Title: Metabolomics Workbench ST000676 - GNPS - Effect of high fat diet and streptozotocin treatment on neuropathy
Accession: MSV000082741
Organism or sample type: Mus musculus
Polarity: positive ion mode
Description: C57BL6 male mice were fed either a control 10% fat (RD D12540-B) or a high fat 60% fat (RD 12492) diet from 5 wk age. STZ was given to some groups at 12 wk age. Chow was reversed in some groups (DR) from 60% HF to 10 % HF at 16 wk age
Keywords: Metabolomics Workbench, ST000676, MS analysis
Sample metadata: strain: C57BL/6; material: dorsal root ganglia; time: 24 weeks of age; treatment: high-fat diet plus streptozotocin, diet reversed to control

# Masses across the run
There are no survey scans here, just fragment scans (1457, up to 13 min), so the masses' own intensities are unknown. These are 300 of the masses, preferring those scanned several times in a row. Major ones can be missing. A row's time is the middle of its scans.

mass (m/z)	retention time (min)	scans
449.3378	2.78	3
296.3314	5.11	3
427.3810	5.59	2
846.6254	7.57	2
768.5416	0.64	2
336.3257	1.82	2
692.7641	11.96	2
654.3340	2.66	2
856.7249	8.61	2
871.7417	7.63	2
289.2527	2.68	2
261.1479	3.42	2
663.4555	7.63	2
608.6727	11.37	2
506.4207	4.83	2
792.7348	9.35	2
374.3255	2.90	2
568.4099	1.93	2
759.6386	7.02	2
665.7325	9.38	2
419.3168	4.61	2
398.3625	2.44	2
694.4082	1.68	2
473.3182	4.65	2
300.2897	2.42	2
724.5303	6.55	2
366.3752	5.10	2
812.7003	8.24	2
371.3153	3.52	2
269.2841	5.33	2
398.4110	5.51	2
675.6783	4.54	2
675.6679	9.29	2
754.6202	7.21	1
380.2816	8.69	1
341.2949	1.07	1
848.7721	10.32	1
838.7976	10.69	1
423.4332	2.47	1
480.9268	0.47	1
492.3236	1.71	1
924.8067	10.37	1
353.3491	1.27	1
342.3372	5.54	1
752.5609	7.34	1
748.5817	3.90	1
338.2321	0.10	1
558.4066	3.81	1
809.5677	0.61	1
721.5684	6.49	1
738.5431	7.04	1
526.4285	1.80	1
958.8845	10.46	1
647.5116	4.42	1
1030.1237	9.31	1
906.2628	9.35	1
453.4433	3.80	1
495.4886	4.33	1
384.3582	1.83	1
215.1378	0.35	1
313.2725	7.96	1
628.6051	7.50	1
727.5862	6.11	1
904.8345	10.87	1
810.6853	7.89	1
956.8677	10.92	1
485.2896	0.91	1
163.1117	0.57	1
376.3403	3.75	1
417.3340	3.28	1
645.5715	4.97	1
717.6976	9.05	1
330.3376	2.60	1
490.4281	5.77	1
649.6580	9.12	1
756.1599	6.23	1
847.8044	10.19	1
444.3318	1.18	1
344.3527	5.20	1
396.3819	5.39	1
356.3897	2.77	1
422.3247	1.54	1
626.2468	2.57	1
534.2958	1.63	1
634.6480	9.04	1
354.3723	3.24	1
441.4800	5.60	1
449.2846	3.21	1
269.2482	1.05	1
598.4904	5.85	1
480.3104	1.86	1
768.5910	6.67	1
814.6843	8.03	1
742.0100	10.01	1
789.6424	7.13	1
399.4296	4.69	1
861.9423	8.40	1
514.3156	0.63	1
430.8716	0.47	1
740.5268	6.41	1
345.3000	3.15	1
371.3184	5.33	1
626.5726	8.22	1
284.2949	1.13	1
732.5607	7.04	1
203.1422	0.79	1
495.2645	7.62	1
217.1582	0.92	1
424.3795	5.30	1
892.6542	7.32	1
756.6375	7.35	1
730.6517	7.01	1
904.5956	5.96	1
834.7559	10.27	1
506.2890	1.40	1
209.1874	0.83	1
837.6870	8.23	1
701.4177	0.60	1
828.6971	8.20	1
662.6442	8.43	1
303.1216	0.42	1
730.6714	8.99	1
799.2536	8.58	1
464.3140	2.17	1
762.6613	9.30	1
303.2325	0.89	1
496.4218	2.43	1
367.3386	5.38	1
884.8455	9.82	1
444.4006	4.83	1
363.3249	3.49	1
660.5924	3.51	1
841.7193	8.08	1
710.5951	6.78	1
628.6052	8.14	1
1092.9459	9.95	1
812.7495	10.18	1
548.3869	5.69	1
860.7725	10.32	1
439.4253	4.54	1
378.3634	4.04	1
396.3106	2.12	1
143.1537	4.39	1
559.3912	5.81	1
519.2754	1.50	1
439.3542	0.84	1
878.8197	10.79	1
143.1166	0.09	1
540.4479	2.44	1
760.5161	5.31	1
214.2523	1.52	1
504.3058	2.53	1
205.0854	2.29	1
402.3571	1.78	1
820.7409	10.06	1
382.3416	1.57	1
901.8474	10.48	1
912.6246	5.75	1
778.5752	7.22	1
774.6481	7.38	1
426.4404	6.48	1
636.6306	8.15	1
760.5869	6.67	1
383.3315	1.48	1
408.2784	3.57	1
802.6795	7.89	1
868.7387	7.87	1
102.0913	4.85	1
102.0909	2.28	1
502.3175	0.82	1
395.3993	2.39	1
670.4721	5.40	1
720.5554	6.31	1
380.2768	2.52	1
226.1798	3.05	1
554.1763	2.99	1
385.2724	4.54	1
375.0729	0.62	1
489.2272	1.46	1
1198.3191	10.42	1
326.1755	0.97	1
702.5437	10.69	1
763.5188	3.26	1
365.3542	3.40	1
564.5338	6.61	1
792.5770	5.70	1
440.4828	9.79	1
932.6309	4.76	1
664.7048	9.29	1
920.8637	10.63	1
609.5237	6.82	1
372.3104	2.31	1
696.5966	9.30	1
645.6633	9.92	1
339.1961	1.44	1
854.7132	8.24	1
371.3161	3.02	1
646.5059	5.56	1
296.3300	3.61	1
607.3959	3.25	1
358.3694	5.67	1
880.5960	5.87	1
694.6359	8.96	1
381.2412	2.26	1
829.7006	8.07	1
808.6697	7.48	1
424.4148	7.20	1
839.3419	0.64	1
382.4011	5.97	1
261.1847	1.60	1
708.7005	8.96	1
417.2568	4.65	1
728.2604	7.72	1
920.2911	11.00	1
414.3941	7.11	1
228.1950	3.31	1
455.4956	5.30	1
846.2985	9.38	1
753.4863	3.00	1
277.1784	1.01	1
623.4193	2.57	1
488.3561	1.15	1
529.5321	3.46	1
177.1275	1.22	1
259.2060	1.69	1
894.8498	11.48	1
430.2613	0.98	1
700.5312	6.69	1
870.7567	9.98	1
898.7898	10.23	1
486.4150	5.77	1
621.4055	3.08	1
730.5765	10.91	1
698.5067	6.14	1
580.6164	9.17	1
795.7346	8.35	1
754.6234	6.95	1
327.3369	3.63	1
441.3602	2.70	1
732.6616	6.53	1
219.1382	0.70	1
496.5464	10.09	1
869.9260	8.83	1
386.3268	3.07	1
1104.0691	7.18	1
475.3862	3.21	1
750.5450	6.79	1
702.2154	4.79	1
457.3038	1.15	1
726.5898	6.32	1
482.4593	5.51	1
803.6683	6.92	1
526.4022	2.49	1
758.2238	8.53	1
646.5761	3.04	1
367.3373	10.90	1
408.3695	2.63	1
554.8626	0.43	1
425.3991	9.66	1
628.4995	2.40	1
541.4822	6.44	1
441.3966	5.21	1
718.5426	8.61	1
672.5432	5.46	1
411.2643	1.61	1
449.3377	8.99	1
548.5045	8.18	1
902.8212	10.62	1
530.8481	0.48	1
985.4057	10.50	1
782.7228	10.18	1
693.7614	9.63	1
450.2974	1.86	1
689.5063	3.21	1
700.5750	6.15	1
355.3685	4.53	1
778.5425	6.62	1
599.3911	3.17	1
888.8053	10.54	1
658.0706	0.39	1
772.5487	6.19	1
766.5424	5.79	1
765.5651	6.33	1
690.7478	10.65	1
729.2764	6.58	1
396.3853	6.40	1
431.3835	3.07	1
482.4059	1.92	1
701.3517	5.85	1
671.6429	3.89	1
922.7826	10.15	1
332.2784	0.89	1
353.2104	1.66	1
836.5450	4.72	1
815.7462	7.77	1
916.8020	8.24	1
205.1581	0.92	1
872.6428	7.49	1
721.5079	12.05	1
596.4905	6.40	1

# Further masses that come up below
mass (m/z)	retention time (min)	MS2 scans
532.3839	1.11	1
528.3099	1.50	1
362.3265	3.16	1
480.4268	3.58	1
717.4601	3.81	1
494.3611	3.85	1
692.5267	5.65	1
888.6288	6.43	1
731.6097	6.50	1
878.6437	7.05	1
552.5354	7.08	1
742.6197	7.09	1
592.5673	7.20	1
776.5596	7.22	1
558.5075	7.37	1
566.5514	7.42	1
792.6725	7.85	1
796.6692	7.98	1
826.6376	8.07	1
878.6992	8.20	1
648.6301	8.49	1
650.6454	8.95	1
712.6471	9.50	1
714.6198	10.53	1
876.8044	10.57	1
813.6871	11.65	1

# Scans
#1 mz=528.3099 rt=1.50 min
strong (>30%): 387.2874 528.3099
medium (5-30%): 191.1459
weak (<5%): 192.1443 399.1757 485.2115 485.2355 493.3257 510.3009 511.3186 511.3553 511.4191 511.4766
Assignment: LPE 22:5, C27H46NO7P, [M+H]+; lysophosphatidylethanolamine by its class-specific fragments.
Fragment ions:
m/z 387.2874 C25H39O3+ (C2H8NO4P lost)
m/z 528.3099 precursor

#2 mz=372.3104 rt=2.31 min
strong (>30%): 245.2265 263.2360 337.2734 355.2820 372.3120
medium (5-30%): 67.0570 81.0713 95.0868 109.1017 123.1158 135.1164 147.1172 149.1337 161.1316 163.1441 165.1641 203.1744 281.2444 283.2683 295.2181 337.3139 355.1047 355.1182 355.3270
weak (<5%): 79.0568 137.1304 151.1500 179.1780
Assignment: [M+NH4]+ of MG 18:2, C21H38O4.
Fragment ions:
m/z 109.1017 C8H13+
m/z 123.1158 C9H15+
m/z 135.1164 C10H15+
m/z 147.1172 C11H15+
m/z 161.1316 C12H17+
m/z 165.1641 C12H21+
m/z 179.1780 C13H23+ (C8H19NO4 lost)
m/z 245.2265 C18H29+
m/z 263.2360 C18H31O+
m/z 337.2734 C21H37O3+ (H2O + NH3 lost)
m/z 355.2820 C21H39O4+ (NH3 lost)
m/z 372.3120 precursor

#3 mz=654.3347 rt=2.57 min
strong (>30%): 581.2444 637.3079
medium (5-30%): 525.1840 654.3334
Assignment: Tentatively CC(C)(C)c1ccc(OP2(=O)OCC3(CO2)COP(=O)(Oc2ccc(C(C)(C)C)cc2C(C)(C)C)OC3)c(C(C)(C)C)c1 (C33H50O8P2, [M+NH4]+).
Possible structures for C33H50O8P2 [M+NH4]+ (probability):
0.63 CC(C)(C)c1ccc(OP2(=O)OCC3(CO2)COP(=O)(Oc2ccc(C(C)(C)C)cc2C(C)(C)C)OC3)c(C(C)(C)C)c1
0.37 not listed
Fragment ions:
m/z 581.2444 C29H43O8P2+ (C4H11N lost)
m/z 637.3079 C33H51O8P2+ (NH3 lost)
m/z 654.3334 precursor

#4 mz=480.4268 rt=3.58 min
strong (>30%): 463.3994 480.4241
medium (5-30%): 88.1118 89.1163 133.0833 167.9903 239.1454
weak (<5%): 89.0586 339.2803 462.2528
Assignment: Tentatively 2-[2-[2-[2-(2-hexadecoxyethoxy)ethoxy]ethoxy]ethoxy]ethanol, CCCCCCCCCCCCCCCCOCCOCCOCCOCCOCCO or a related isomer (C26H54O6, [M+NH4]+).
Fragment ions:
m/z 463.3994 C26H55O6+ (NH3 lost)
m/z 480.4241 precursor

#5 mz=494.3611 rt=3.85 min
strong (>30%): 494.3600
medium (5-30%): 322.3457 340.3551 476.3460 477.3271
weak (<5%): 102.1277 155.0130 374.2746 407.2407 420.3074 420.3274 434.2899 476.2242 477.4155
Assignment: Likely the lipid LPE O-20:1 (C25H52NO6P, [M+H]+).
Fragment ions:
m/z 102.1277 C6H16N+
m/z 322.3457 C22H44N+ (C3H9O6P lost)
m/z 340.3551 C22H46NO+ (C3H7O5P lost)
m/z 476.3460 C25H51NO5P+ (H2O lost)
m/z 494.3600 precursor

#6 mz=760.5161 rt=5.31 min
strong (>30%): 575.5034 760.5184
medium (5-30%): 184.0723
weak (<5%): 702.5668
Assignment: phosphatidylserine; PS 34:2; C40H74NO10P; [M+H]+.
Fragment ions:
m/z 575.5034 C37H67O4+ (C3H8NO6P lost)
m/z 760.5184 precursor

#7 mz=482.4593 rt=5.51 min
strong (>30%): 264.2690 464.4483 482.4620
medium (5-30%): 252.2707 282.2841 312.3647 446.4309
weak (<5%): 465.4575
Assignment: A weak lead: Cer 30:1;O2, C30H59NO3, [M+H]+. A better scan would help confirm this.
Fragment ions:
m/z 264.2690 C18H34N+
m/z 464.4483 C30H58NO2+ (H2O lost)

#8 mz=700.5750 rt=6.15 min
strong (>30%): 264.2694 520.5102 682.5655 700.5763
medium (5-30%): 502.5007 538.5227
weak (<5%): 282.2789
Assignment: HexCer 18:1;O2/16:0, C40H77NO8, [M+H]+; hexosylceramide by its class-specific fragments.
Fragment ions:
m/z 264.2694 C18H34N+
m/z 520.5102 C34H66NO2+ (C6H12O6 lost)
m/z 700.5763 precursor

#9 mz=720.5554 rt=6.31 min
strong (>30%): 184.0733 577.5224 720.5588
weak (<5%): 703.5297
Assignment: [M+H]+ of PC 31:0, C39H78NO8P (rule-based lipid annotation).
Fragment ions:
m/z 184.0733 C5H15NO4P+
m/z 703.5297 C39H76O8P+ (NH3 lost)
m/z 720.5588 precursor

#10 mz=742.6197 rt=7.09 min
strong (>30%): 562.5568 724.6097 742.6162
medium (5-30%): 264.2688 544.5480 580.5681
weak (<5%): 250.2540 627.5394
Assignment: [M+H]+ of HexCer 37:1;O2, C43H83NO8.
Fragment ions:
m/z 250.2540 C17H32N+
m/z 264.2688 C18H34N+
m/z 562.5568 C37H72NO2+ (C6H12O6 lost)
m/z 580.5681 C37H74NO3+ (C6H10O5 lost)
m/z 724.6097 C43H82NO7+ (H2O lost)
m/z 742.6162 precursor

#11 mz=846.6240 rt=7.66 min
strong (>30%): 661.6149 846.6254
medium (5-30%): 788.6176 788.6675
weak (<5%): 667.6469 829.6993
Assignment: Fragments are those of a phosphatidylserine. Mass fits PS 40:1, C46H88NO10P, as [M+H]+.
Fragment ions:
m/z 661.6149 C43H81O4+ (C3H8NO6P lost)
m/z 788.6176 C44H87NO8P+ (C2H2O2 lost)
m/z 846.6254 precursor

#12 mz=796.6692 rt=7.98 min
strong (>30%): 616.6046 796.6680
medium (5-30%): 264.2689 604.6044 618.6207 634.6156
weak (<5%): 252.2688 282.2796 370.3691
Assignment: The fragments point to hexosylceramide: HexCer 18:1;O2/23:1, C47H89NO8, [M+H]+.
Fragment ions:
m/z 252.2688 C17H34N+
m/z 264.2689 C18H34N+
m/z 282.2796 C18H36NO+
m/z 370.3691 C23H48NO2+
m/z 604.6044 C40H78NO2+ (C7H12O6 lost)
m/z 616.6046 C41H78NO2+ (C6H12O6 lost)
m/z 618.6207 C41H80NO2+ (C6H10O6 lost)
m/z 634.6156 C41H80NO3+ (C6H10O5 lost)
m/z 796.6680 precursor

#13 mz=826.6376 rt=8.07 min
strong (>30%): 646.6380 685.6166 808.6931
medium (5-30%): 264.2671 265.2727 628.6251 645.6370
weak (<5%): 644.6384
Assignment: PE 42:3, C47H88NO8P, [M+H]+; phosphatidylethanolamine by its class-specific fragments.
Fragment ions:
m/z 264.2671 C18H34N+
m/z 628.6251 C39H82NO4+ (C8H7O4P lost)

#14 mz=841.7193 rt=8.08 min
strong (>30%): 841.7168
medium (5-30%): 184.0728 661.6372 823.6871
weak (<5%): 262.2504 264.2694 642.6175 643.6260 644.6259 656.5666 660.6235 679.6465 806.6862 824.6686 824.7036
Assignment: SM 44:2;O2, C49H97N2O6P, [M+H]+; sphingomyelin by its class-specific fragments.
Fragment ions:
m/z 184.0728 C5H15NO4P+
m/z 841.7168 precursor

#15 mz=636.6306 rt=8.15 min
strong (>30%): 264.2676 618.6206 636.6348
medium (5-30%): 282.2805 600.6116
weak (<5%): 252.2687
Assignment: Lipid: Cer 18:1;O2/23:0 (C41H81NO3, [M+H]+).
Fragment ions:
m/z 252.2687 C17H34N+
m/z 264.2676 C18H34N+
m/z 618.6206 C41H80NO2+ (H2O lost)
m/z 636.6348 precursor

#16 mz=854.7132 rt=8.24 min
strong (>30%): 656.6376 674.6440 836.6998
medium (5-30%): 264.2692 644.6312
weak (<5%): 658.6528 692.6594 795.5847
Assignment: A weak lead: HexCer 44:2;O3, C50H95NO9, [M+H]+.
Fragment ions:
m/z 264.2692 C18H34N+
m/z 644.6312 C43H82NO2+
m/z 674.6440 C44H84NO3+ (C6H12O6 lost)
m/z 836.6998 C50H94NO8+ (H2O lost)

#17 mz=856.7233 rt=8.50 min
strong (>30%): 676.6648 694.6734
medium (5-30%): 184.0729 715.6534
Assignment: [M+H-H2O]+ of HexCer 44:0;O4, C50H99NO10.
Fragment ions:
m/z 694.6734 C44H88NO4+ (C6H10O5 lost)

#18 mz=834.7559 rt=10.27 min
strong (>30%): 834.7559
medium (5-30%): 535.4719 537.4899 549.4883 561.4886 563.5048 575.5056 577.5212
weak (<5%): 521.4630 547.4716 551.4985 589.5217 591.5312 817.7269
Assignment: triacylglycerol; TG 49:2; C52H96O6; [M+NH4]+.
Fragment ions:
m/z 535.4719 C34H63O4+
m/z 537.4899 C34H65O4+
m/z 547.4716 C35H63O4+
m/z 549.4883 C35H65O4+
m/z 561.4886 C36H65O4+
m/z 563.5048 C36H67O4+
m/z 575.5056 C37H67O4+
m/z 577.5212 C37H69O4+
m/z 589.5217 C38H69O4+
m/z 817.7269 C52H97O6+ (NH3 lost)
m/z 834.7559 precursor

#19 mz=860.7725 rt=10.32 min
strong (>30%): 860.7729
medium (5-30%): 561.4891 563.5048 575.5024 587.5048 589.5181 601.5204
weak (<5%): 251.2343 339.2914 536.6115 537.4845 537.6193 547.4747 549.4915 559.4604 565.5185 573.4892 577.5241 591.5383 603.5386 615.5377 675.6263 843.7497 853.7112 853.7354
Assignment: triacylglycerol; TG 51:3; C54H98O6; [M+NH4]+.
Fragment ions:
m/z 536.6115 C37H78N+
m/z 561.4891 C36H65O4+
m/z 563.5048 C36H67O4+
m/z 565.5185 C36H69O4+
m/z 573.4892 C37H65O4+
m/z 575.5024 C37H67O4+
m/z 587.5048 C38H67O4+
m/z 589.5181 C38H69O4+
m/z 601.5204 C39H69O4+
m/z 675.6263 C44H83O4+ (C10H19NO2 lost)
m/z 860.7729 precursor

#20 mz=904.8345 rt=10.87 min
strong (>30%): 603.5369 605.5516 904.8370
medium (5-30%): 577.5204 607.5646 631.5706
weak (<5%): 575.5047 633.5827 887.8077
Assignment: Level 3: TG 54:2 | C57H106O6 | [M+NH4]+.
Fragment ions:
m/z 575.5047 C37H67O4+
m/z 577.5204 C37H69O4+
m/z 603.5369 C39H71O4+
m/z 605.5516 C39H73O4+
m/z 607.5646 C39H75O4+
m/z 904.8370 precursor

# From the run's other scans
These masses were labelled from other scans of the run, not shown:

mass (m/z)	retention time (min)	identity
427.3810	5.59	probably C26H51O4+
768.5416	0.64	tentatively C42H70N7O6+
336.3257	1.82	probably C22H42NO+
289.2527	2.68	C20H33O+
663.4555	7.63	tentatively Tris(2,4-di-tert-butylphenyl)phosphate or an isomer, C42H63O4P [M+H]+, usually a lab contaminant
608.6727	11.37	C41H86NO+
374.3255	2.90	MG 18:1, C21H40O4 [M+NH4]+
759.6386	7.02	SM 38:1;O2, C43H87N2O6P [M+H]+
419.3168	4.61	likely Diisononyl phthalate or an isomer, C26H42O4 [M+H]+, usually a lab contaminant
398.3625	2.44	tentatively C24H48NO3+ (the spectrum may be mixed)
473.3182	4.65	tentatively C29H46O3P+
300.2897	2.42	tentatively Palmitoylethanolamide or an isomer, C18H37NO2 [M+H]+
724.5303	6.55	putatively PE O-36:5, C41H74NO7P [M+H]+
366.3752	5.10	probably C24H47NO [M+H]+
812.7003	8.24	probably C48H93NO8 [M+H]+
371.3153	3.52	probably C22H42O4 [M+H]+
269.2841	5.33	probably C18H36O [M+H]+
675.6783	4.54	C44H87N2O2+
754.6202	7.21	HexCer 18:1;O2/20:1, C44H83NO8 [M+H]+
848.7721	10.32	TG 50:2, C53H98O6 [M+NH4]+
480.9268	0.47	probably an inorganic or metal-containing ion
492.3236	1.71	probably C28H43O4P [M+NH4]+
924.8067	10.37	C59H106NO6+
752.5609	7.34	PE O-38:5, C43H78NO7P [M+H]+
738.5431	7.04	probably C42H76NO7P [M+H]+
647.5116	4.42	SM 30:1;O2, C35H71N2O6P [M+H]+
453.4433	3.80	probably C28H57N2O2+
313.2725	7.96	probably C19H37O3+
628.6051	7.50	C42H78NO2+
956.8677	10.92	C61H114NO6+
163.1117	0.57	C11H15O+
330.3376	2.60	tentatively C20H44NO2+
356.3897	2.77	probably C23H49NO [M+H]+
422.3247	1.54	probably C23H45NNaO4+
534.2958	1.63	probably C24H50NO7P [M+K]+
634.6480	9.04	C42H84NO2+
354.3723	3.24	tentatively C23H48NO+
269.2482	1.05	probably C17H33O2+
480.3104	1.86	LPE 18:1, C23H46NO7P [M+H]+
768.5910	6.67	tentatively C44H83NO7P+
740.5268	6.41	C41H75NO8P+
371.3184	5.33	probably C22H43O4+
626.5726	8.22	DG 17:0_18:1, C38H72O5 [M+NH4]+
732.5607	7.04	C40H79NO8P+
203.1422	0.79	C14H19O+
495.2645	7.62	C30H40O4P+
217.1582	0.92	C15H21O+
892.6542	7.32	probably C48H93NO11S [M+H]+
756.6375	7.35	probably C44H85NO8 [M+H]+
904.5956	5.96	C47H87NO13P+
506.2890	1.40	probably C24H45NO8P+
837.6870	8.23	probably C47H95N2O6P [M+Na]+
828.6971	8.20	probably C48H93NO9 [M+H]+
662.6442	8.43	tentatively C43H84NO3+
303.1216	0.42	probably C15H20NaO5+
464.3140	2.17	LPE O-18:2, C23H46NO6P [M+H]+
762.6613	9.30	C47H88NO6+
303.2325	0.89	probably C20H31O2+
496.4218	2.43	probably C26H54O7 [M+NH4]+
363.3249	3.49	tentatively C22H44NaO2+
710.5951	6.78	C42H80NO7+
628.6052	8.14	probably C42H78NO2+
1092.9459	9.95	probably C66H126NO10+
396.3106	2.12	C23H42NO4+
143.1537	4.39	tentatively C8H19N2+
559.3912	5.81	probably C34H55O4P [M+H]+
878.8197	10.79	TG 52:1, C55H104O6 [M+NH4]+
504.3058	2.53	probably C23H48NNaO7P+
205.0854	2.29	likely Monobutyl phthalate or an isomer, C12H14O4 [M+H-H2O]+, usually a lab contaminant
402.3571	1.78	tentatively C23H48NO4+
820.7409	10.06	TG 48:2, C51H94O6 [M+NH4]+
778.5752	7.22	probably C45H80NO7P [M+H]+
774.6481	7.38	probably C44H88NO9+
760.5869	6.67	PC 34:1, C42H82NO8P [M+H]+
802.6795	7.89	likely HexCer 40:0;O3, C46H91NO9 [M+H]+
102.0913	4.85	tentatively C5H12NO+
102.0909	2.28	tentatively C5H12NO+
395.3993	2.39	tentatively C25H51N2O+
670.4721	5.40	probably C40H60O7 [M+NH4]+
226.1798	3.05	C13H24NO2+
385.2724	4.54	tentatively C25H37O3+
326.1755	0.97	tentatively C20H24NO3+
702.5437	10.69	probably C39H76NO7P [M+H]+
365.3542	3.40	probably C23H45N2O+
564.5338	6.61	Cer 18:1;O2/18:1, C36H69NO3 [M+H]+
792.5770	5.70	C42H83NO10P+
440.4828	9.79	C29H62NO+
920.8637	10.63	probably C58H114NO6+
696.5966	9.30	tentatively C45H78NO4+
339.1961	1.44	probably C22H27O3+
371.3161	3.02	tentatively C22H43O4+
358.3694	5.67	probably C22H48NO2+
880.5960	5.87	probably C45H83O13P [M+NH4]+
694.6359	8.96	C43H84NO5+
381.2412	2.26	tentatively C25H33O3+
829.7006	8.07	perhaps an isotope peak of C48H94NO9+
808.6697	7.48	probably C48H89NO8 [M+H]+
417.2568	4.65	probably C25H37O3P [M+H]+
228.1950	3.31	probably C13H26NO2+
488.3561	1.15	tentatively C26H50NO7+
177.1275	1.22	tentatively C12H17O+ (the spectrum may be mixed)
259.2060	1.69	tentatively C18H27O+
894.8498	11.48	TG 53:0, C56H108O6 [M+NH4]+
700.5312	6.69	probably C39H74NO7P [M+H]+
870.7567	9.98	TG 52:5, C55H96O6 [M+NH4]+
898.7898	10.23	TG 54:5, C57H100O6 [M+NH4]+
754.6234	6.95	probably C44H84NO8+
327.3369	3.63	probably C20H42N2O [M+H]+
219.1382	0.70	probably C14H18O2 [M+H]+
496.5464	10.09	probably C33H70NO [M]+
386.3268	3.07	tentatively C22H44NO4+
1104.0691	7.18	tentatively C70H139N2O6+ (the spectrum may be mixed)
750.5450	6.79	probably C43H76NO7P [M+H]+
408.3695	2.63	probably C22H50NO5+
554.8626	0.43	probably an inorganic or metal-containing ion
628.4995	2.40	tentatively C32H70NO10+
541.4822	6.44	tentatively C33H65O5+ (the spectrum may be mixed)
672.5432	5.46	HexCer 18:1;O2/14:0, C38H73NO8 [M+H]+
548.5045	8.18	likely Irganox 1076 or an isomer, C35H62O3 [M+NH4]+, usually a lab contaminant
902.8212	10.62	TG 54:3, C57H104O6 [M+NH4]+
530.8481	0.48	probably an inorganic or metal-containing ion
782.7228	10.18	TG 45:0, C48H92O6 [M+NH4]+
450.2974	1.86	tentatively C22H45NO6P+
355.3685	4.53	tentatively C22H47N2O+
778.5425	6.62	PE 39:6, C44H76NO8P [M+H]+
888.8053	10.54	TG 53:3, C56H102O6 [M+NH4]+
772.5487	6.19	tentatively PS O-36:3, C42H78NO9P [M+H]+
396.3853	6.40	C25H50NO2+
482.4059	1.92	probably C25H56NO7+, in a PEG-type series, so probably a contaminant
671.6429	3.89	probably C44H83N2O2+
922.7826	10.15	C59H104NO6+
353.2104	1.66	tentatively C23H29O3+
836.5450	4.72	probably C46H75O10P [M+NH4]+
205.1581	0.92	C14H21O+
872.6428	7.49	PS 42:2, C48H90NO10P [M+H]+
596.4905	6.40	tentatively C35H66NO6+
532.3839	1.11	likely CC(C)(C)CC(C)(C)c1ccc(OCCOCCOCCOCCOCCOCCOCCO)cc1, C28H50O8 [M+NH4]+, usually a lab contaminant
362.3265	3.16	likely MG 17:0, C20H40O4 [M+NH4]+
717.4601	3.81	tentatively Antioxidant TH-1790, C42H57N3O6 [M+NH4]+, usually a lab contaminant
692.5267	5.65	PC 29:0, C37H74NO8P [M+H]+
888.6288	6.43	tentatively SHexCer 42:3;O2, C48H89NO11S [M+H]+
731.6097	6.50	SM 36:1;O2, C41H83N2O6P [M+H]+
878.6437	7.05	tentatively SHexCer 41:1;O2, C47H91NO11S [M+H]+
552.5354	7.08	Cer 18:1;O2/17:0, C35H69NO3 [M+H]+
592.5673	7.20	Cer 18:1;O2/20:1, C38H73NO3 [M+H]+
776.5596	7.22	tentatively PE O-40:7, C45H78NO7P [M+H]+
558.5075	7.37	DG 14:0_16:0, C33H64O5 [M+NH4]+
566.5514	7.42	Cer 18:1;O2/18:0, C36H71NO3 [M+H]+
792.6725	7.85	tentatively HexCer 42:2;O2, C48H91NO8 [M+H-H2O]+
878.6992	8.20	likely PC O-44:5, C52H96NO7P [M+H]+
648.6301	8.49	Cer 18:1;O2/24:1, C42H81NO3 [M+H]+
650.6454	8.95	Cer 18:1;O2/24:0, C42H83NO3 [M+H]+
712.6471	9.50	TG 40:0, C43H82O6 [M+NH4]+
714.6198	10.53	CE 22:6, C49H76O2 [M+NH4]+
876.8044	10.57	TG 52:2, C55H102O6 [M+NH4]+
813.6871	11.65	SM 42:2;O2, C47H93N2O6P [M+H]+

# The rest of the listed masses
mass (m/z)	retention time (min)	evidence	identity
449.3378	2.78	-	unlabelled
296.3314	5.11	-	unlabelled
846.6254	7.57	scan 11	PS 40:1, C46H88NO10P [M+H]+
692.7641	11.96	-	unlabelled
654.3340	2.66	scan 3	tentatively CC(C)(C)c1ccc(OP2(=O)OCC3(CO2)COP(=O)(Oc2ccc(C(C)(C)C)cc2C(C)(C)C)OC3)c(C(C)(C)C)c1, C33H50O8P2 [M+NH4]+, usually a lab contaminant
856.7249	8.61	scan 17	HexCer 44:0;O4, C50H99NO10 [M+H-H2O]+
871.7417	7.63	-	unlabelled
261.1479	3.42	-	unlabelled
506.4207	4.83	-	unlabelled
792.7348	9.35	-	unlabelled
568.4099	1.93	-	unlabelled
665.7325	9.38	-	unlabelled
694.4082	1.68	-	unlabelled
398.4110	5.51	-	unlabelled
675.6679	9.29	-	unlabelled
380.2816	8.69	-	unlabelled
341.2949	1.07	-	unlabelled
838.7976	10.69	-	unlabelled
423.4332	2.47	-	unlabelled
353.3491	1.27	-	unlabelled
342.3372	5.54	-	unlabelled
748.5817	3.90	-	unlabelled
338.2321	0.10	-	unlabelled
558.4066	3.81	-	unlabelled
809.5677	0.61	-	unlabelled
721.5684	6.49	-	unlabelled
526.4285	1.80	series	likely an ethoxylated polymer, one of a series with steps of C2H4O
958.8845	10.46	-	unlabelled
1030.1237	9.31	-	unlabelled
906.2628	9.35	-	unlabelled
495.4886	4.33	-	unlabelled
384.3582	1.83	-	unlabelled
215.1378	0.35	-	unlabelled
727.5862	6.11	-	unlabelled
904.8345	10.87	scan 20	TG 54:2, C57H106O6 [M+NH4]+
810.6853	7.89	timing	probably [M+H]+ of the molecule that gives 792.6725 (tentatively HexCer 42:2;O2)
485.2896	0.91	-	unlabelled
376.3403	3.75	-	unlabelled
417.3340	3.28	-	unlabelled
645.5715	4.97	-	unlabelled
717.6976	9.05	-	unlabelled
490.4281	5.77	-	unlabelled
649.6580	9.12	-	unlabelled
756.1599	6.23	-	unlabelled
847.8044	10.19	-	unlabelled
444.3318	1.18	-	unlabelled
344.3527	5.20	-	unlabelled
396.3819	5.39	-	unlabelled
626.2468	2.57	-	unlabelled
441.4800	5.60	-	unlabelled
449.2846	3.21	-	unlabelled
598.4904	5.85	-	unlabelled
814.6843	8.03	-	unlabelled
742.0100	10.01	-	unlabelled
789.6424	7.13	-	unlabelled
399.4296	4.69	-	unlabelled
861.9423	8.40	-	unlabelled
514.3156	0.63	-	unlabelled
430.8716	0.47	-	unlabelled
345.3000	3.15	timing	probably [M+H]+ of the molecule that gives 362.3265 (likely MG 17:0)
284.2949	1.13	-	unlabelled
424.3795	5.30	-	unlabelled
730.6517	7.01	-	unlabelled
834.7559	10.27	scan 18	TG 49:2, C52H96O6 [M+NH4]+
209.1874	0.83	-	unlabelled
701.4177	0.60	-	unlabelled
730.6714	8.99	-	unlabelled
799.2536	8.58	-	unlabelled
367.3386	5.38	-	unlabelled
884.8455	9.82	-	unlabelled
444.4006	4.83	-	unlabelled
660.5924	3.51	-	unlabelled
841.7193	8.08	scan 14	SM 44:2;O2, C49H97N2O6P [M+H]+
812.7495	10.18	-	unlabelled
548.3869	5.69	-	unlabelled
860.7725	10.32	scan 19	TG 51:3, C54H98O6 [M+NH4]+
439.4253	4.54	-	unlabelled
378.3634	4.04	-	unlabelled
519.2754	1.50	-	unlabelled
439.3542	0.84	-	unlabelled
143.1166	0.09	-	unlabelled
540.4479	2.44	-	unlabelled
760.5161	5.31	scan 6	PS 34:2, C40H74NO10P [M+H]+
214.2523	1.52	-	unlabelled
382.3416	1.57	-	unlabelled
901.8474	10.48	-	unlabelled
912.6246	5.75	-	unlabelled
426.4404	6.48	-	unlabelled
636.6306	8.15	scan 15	Cer 18:1;O2/23:0, C41H81NO3 [M+H]+
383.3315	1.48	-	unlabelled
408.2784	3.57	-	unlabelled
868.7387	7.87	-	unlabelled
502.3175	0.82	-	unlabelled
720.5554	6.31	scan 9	PC 31:0, C39H78NO8P [M+H]+
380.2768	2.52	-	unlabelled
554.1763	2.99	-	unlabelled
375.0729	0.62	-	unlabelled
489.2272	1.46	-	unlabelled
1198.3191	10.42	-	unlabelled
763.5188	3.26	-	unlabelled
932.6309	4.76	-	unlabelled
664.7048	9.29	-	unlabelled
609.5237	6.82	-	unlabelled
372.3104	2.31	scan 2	MG 18:2, C21H38O4 [M+NH4]+
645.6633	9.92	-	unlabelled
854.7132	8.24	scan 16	tentatively HexCer 44:2;O3, C50H95NO9 [M+H]+
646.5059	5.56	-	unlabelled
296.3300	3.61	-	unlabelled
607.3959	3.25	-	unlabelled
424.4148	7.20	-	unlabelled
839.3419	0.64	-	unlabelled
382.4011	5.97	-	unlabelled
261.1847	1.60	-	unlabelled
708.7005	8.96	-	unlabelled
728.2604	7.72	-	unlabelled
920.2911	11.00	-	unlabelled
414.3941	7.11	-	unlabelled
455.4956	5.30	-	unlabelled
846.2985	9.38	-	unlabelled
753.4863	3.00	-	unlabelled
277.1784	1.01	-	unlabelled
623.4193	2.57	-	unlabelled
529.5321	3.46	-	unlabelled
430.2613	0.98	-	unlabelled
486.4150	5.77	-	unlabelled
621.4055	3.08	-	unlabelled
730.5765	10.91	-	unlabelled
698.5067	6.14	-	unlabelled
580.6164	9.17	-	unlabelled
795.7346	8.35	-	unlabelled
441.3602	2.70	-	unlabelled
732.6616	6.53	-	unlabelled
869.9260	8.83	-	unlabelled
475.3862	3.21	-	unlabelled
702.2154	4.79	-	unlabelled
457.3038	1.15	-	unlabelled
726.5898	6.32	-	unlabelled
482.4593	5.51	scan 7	tentatively Cer 30:1;O2, C30H59NO3 [M+H]+
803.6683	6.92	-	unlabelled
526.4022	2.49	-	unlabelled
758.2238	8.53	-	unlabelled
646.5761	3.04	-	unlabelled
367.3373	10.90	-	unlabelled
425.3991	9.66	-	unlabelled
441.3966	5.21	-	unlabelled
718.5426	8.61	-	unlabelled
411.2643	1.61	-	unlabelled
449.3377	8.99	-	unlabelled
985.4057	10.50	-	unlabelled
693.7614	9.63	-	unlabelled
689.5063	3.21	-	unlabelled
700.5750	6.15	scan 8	HexCer 18:1;O2/16:0, C40H77NO8 [M+H]+
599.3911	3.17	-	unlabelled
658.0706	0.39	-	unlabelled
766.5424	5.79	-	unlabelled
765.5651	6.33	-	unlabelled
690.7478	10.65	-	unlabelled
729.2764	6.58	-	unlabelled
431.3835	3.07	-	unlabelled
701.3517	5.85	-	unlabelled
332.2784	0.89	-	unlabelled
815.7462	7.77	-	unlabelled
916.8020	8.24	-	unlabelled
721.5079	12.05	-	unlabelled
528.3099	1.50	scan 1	LPE 22:5, C27H46NO7P [M+H]+
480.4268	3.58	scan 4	tentatively 2-[2-[2-[2-(2-hexadecoxyethoxy)ethoxy]ethoxy]ethoxy]ethanol or an isomer, C26H54O6 [M+NH4]+, usually a lab contaminant
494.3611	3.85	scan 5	likely LPE O-20:1, C25H52NO6P [M+H]+
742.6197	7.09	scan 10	HexCer 37:1;O2, C43H83NO8 [M+H]+
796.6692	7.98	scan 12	HexCer 18:1;O2/23:1, C47H89NO8 [M+H]+
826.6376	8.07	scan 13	PE 42:3, C47H88NO8P [M+H]+

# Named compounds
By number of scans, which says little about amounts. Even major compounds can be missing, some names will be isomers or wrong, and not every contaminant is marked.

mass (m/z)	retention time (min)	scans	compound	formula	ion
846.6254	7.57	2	PS 40:1	C46H88NO10P	[M+H]+
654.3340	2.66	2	tentatively CC(C)(C)c1ccc(OP2(=O)OCC3(CO2)COP(=O)(Oc2ccc(C(C)(C)C)cc2C(C)(C)C)OC3)c(C(C)(C)C)c1, usually a lab contaminant	C33H50O8P2	[M+NH4]+
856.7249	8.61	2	HexCer 44:0;O4	C50H99NO10	[M+H-H2O]+
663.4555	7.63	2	tentatively Tris(2,4-di-tert-butylphenyl)phosphate or an isomer, usually a lab contaminant	C42H63O4P	[M+H]+
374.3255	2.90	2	MG 18:1	C21H40O4	[M+NH4]+
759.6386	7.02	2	SM 38:1;O2	C43H87N2O6P	[M+H]+
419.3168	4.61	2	likely Diisononyl phthalate or an isomer, usually a lab contaminant	C26H42O4	[M+H]+
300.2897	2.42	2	tentatively Palmitoylethanolamide or an isomer	C18H37NO2	[M+H]+
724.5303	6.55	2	putatively PE O-36:5	C41H74NO7P	[M+H]+
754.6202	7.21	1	HexCer 18:1;O2/20:1	C44H83NO8	[M+H]+
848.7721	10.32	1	TG 50:2	C53H98O6	[M+NH4]+
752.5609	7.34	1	PE O-38:5	C43H78NO7P	[M+H]+
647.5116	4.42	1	SM 30:1;O2	C35H71N2O6P	[M+H]+
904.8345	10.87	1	TG 54:2	C57H106O6	[M+NH4]+
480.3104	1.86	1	LPE 18:1	C23H46NO7P	[M+H]+
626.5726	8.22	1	DG 17:0_18:1	C38H72O5	[M+NH4]+
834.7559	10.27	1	TG 49:2	C52H96O6	[M+NH4]+
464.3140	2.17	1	LPE O-18:2	C23H46NO6P	[M+H]+
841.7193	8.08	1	SM 44:2;O2	C49H97N2O6P	[M+H]+
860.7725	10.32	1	TG 51:3	C54H98O6	[M+NH4]+
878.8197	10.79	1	TG 52:1	C55H104O6	[M+NH4]+
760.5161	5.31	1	PS 34:2	C40H74NO10P	[M+H]+
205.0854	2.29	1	likely Monobutyl phthalate or an isomer, usually a lab contaminant	C12H14O4	[M+H-H2O]+
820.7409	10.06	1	TG 48:2	C51H94O6	[M+NH4]+
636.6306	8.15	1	Cer 18:1;O2/23:0	C41H81NO3	[M+H]+
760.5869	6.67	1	PC 34:1	C42H82NO8P	[M+H]+
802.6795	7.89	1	likely HexCer 40:0;O3	C46H91NO9	[M+H]+
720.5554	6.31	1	PC 31:0	C39H78NO8P	[M+H]+
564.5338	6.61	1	Cer 18:1;O2/18:1	C36H69NO3	[M+H]+
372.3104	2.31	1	MG 18:2	C21H38O4	[M+NH4]+
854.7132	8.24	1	tentatively HexCer 44:2;O3	C50H95NO9	[M+H]+
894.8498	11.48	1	TG 53:0	C56H108O6	[M+NH4]+
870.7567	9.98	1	TG 52:5	C55H96O6	[M+NH4]+
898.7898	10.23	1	TG 54:5	C57H100O6	[M+NH4]+
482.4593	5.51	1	tentatively Cer 30:1;O2	C30H59NO3	[M+H]+
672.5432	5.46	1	HexCer 18:1;O2/14:0	C38H73NO8	[M+H]+
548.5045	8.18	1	likely Irganox 1076 or an isomer, usually a lab contaminant	C35H62O3	[M+NH4]+
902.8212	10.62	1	TG 54:3	C57H104O6	[M+NH4]+
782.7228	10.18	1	TG 45:0	C48H92O6	[M+NH4]+
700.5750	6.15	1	HexCer 18:1;O2/16:0	C40H77NO8	[M+H]+
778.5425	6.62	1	PE 39:6	C44H76NO8P	[M+H]+
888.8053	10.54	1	TG 53:3	C56H102O6	[M+NH4]+
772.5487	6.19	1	tentatively PS O-36:3	C42H78NO9P	[M+H]+
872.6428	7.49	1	PS 42:2	C48H90NO10P	[M+H]+
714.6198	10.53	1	CE 22:6	C49H76O2	[M+NH4]+
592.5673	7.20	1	Cer 18:1;O2/20:1	C38H73NO3	[M+H]+
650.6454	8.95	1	Cer 18:1;O2/24:0	C42H83NO3	[M+H]+
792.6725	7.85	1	tentatively HexCer 42:2;O2	C48H91NO8	[M+H-H2O]+
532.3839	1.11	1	likely CC(C)(C)CC(C)(C)c1ccc(OCCOCCOCCOCCOCCOCCOCCO)cc1, usually a lab contaminant	C28H50O8	[M+NH4]+
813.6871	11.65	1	SM 42:2;O2	C47H93N2O6P	[M+H]+
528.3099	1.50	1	LPE 22:5	C27H46NO7P	[M+H]+
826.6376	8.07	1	PE 42:3	C47H88NO8P	[M+H]+
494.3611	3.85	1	likely LPE O-20:1	C25H52NO6P	[M+H]+
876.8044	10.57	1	TG 52:2	C55H102O6	[M+NH4]+
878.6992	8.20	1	likely PC O-44:5	C52H96NO7P	[M+H]+
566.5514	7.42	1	Cer 18:1;O2/18:0	C36H71NO3	[M+H]+
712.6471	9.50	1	TG 40:0	C43H82O6	[M+NH4]+
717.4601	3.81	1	tentatively Antioxidant TH-1790, usually a lab contaminant	C42H57N3O6	[M+NH4]+
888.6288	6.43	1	tentatively SHexCer 42:3;O2	C48H89NO11S	[M+H]+
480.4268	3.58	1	tentatively 2-[2-[2-[2-(2-hexadecoxyethoxy)ethoxy]ethoxy]ethoxy]ethanol or an isomer, usually a lab contaminant	C26H54O6	[M+NH4]+
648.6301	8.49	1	Cer 18:1;O2/24:1	C42H81NO3	[M+H]+
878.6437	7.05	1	tentatively SHexCer 41:1;O2	C47H91NO11S	[M+H]+
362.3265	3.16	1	likely MG 17:0	C20H40O4	[M+NH4]+
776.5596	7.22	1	tentatively PE O-40:7	C45H78NO7P	[M+H]+
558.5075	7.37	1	DG 14:0_16:0	C33H64O5	[M+NH4]+
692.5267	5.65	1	PC 29:0	C37H74NO8P	[M+H]+
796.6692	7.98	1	HexCer 18:1;O2/23:1	C47H89NO8	[M+H]+
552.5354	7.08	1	Cer 18:1;O2/17:0	C35H69NO3	[M+H]+
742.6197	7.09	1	HexCer 37:1;O2	C43H83NO8	[M+H]+
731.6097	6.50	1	SM 36:1;O2	C41H83N2O6P	[M+H]+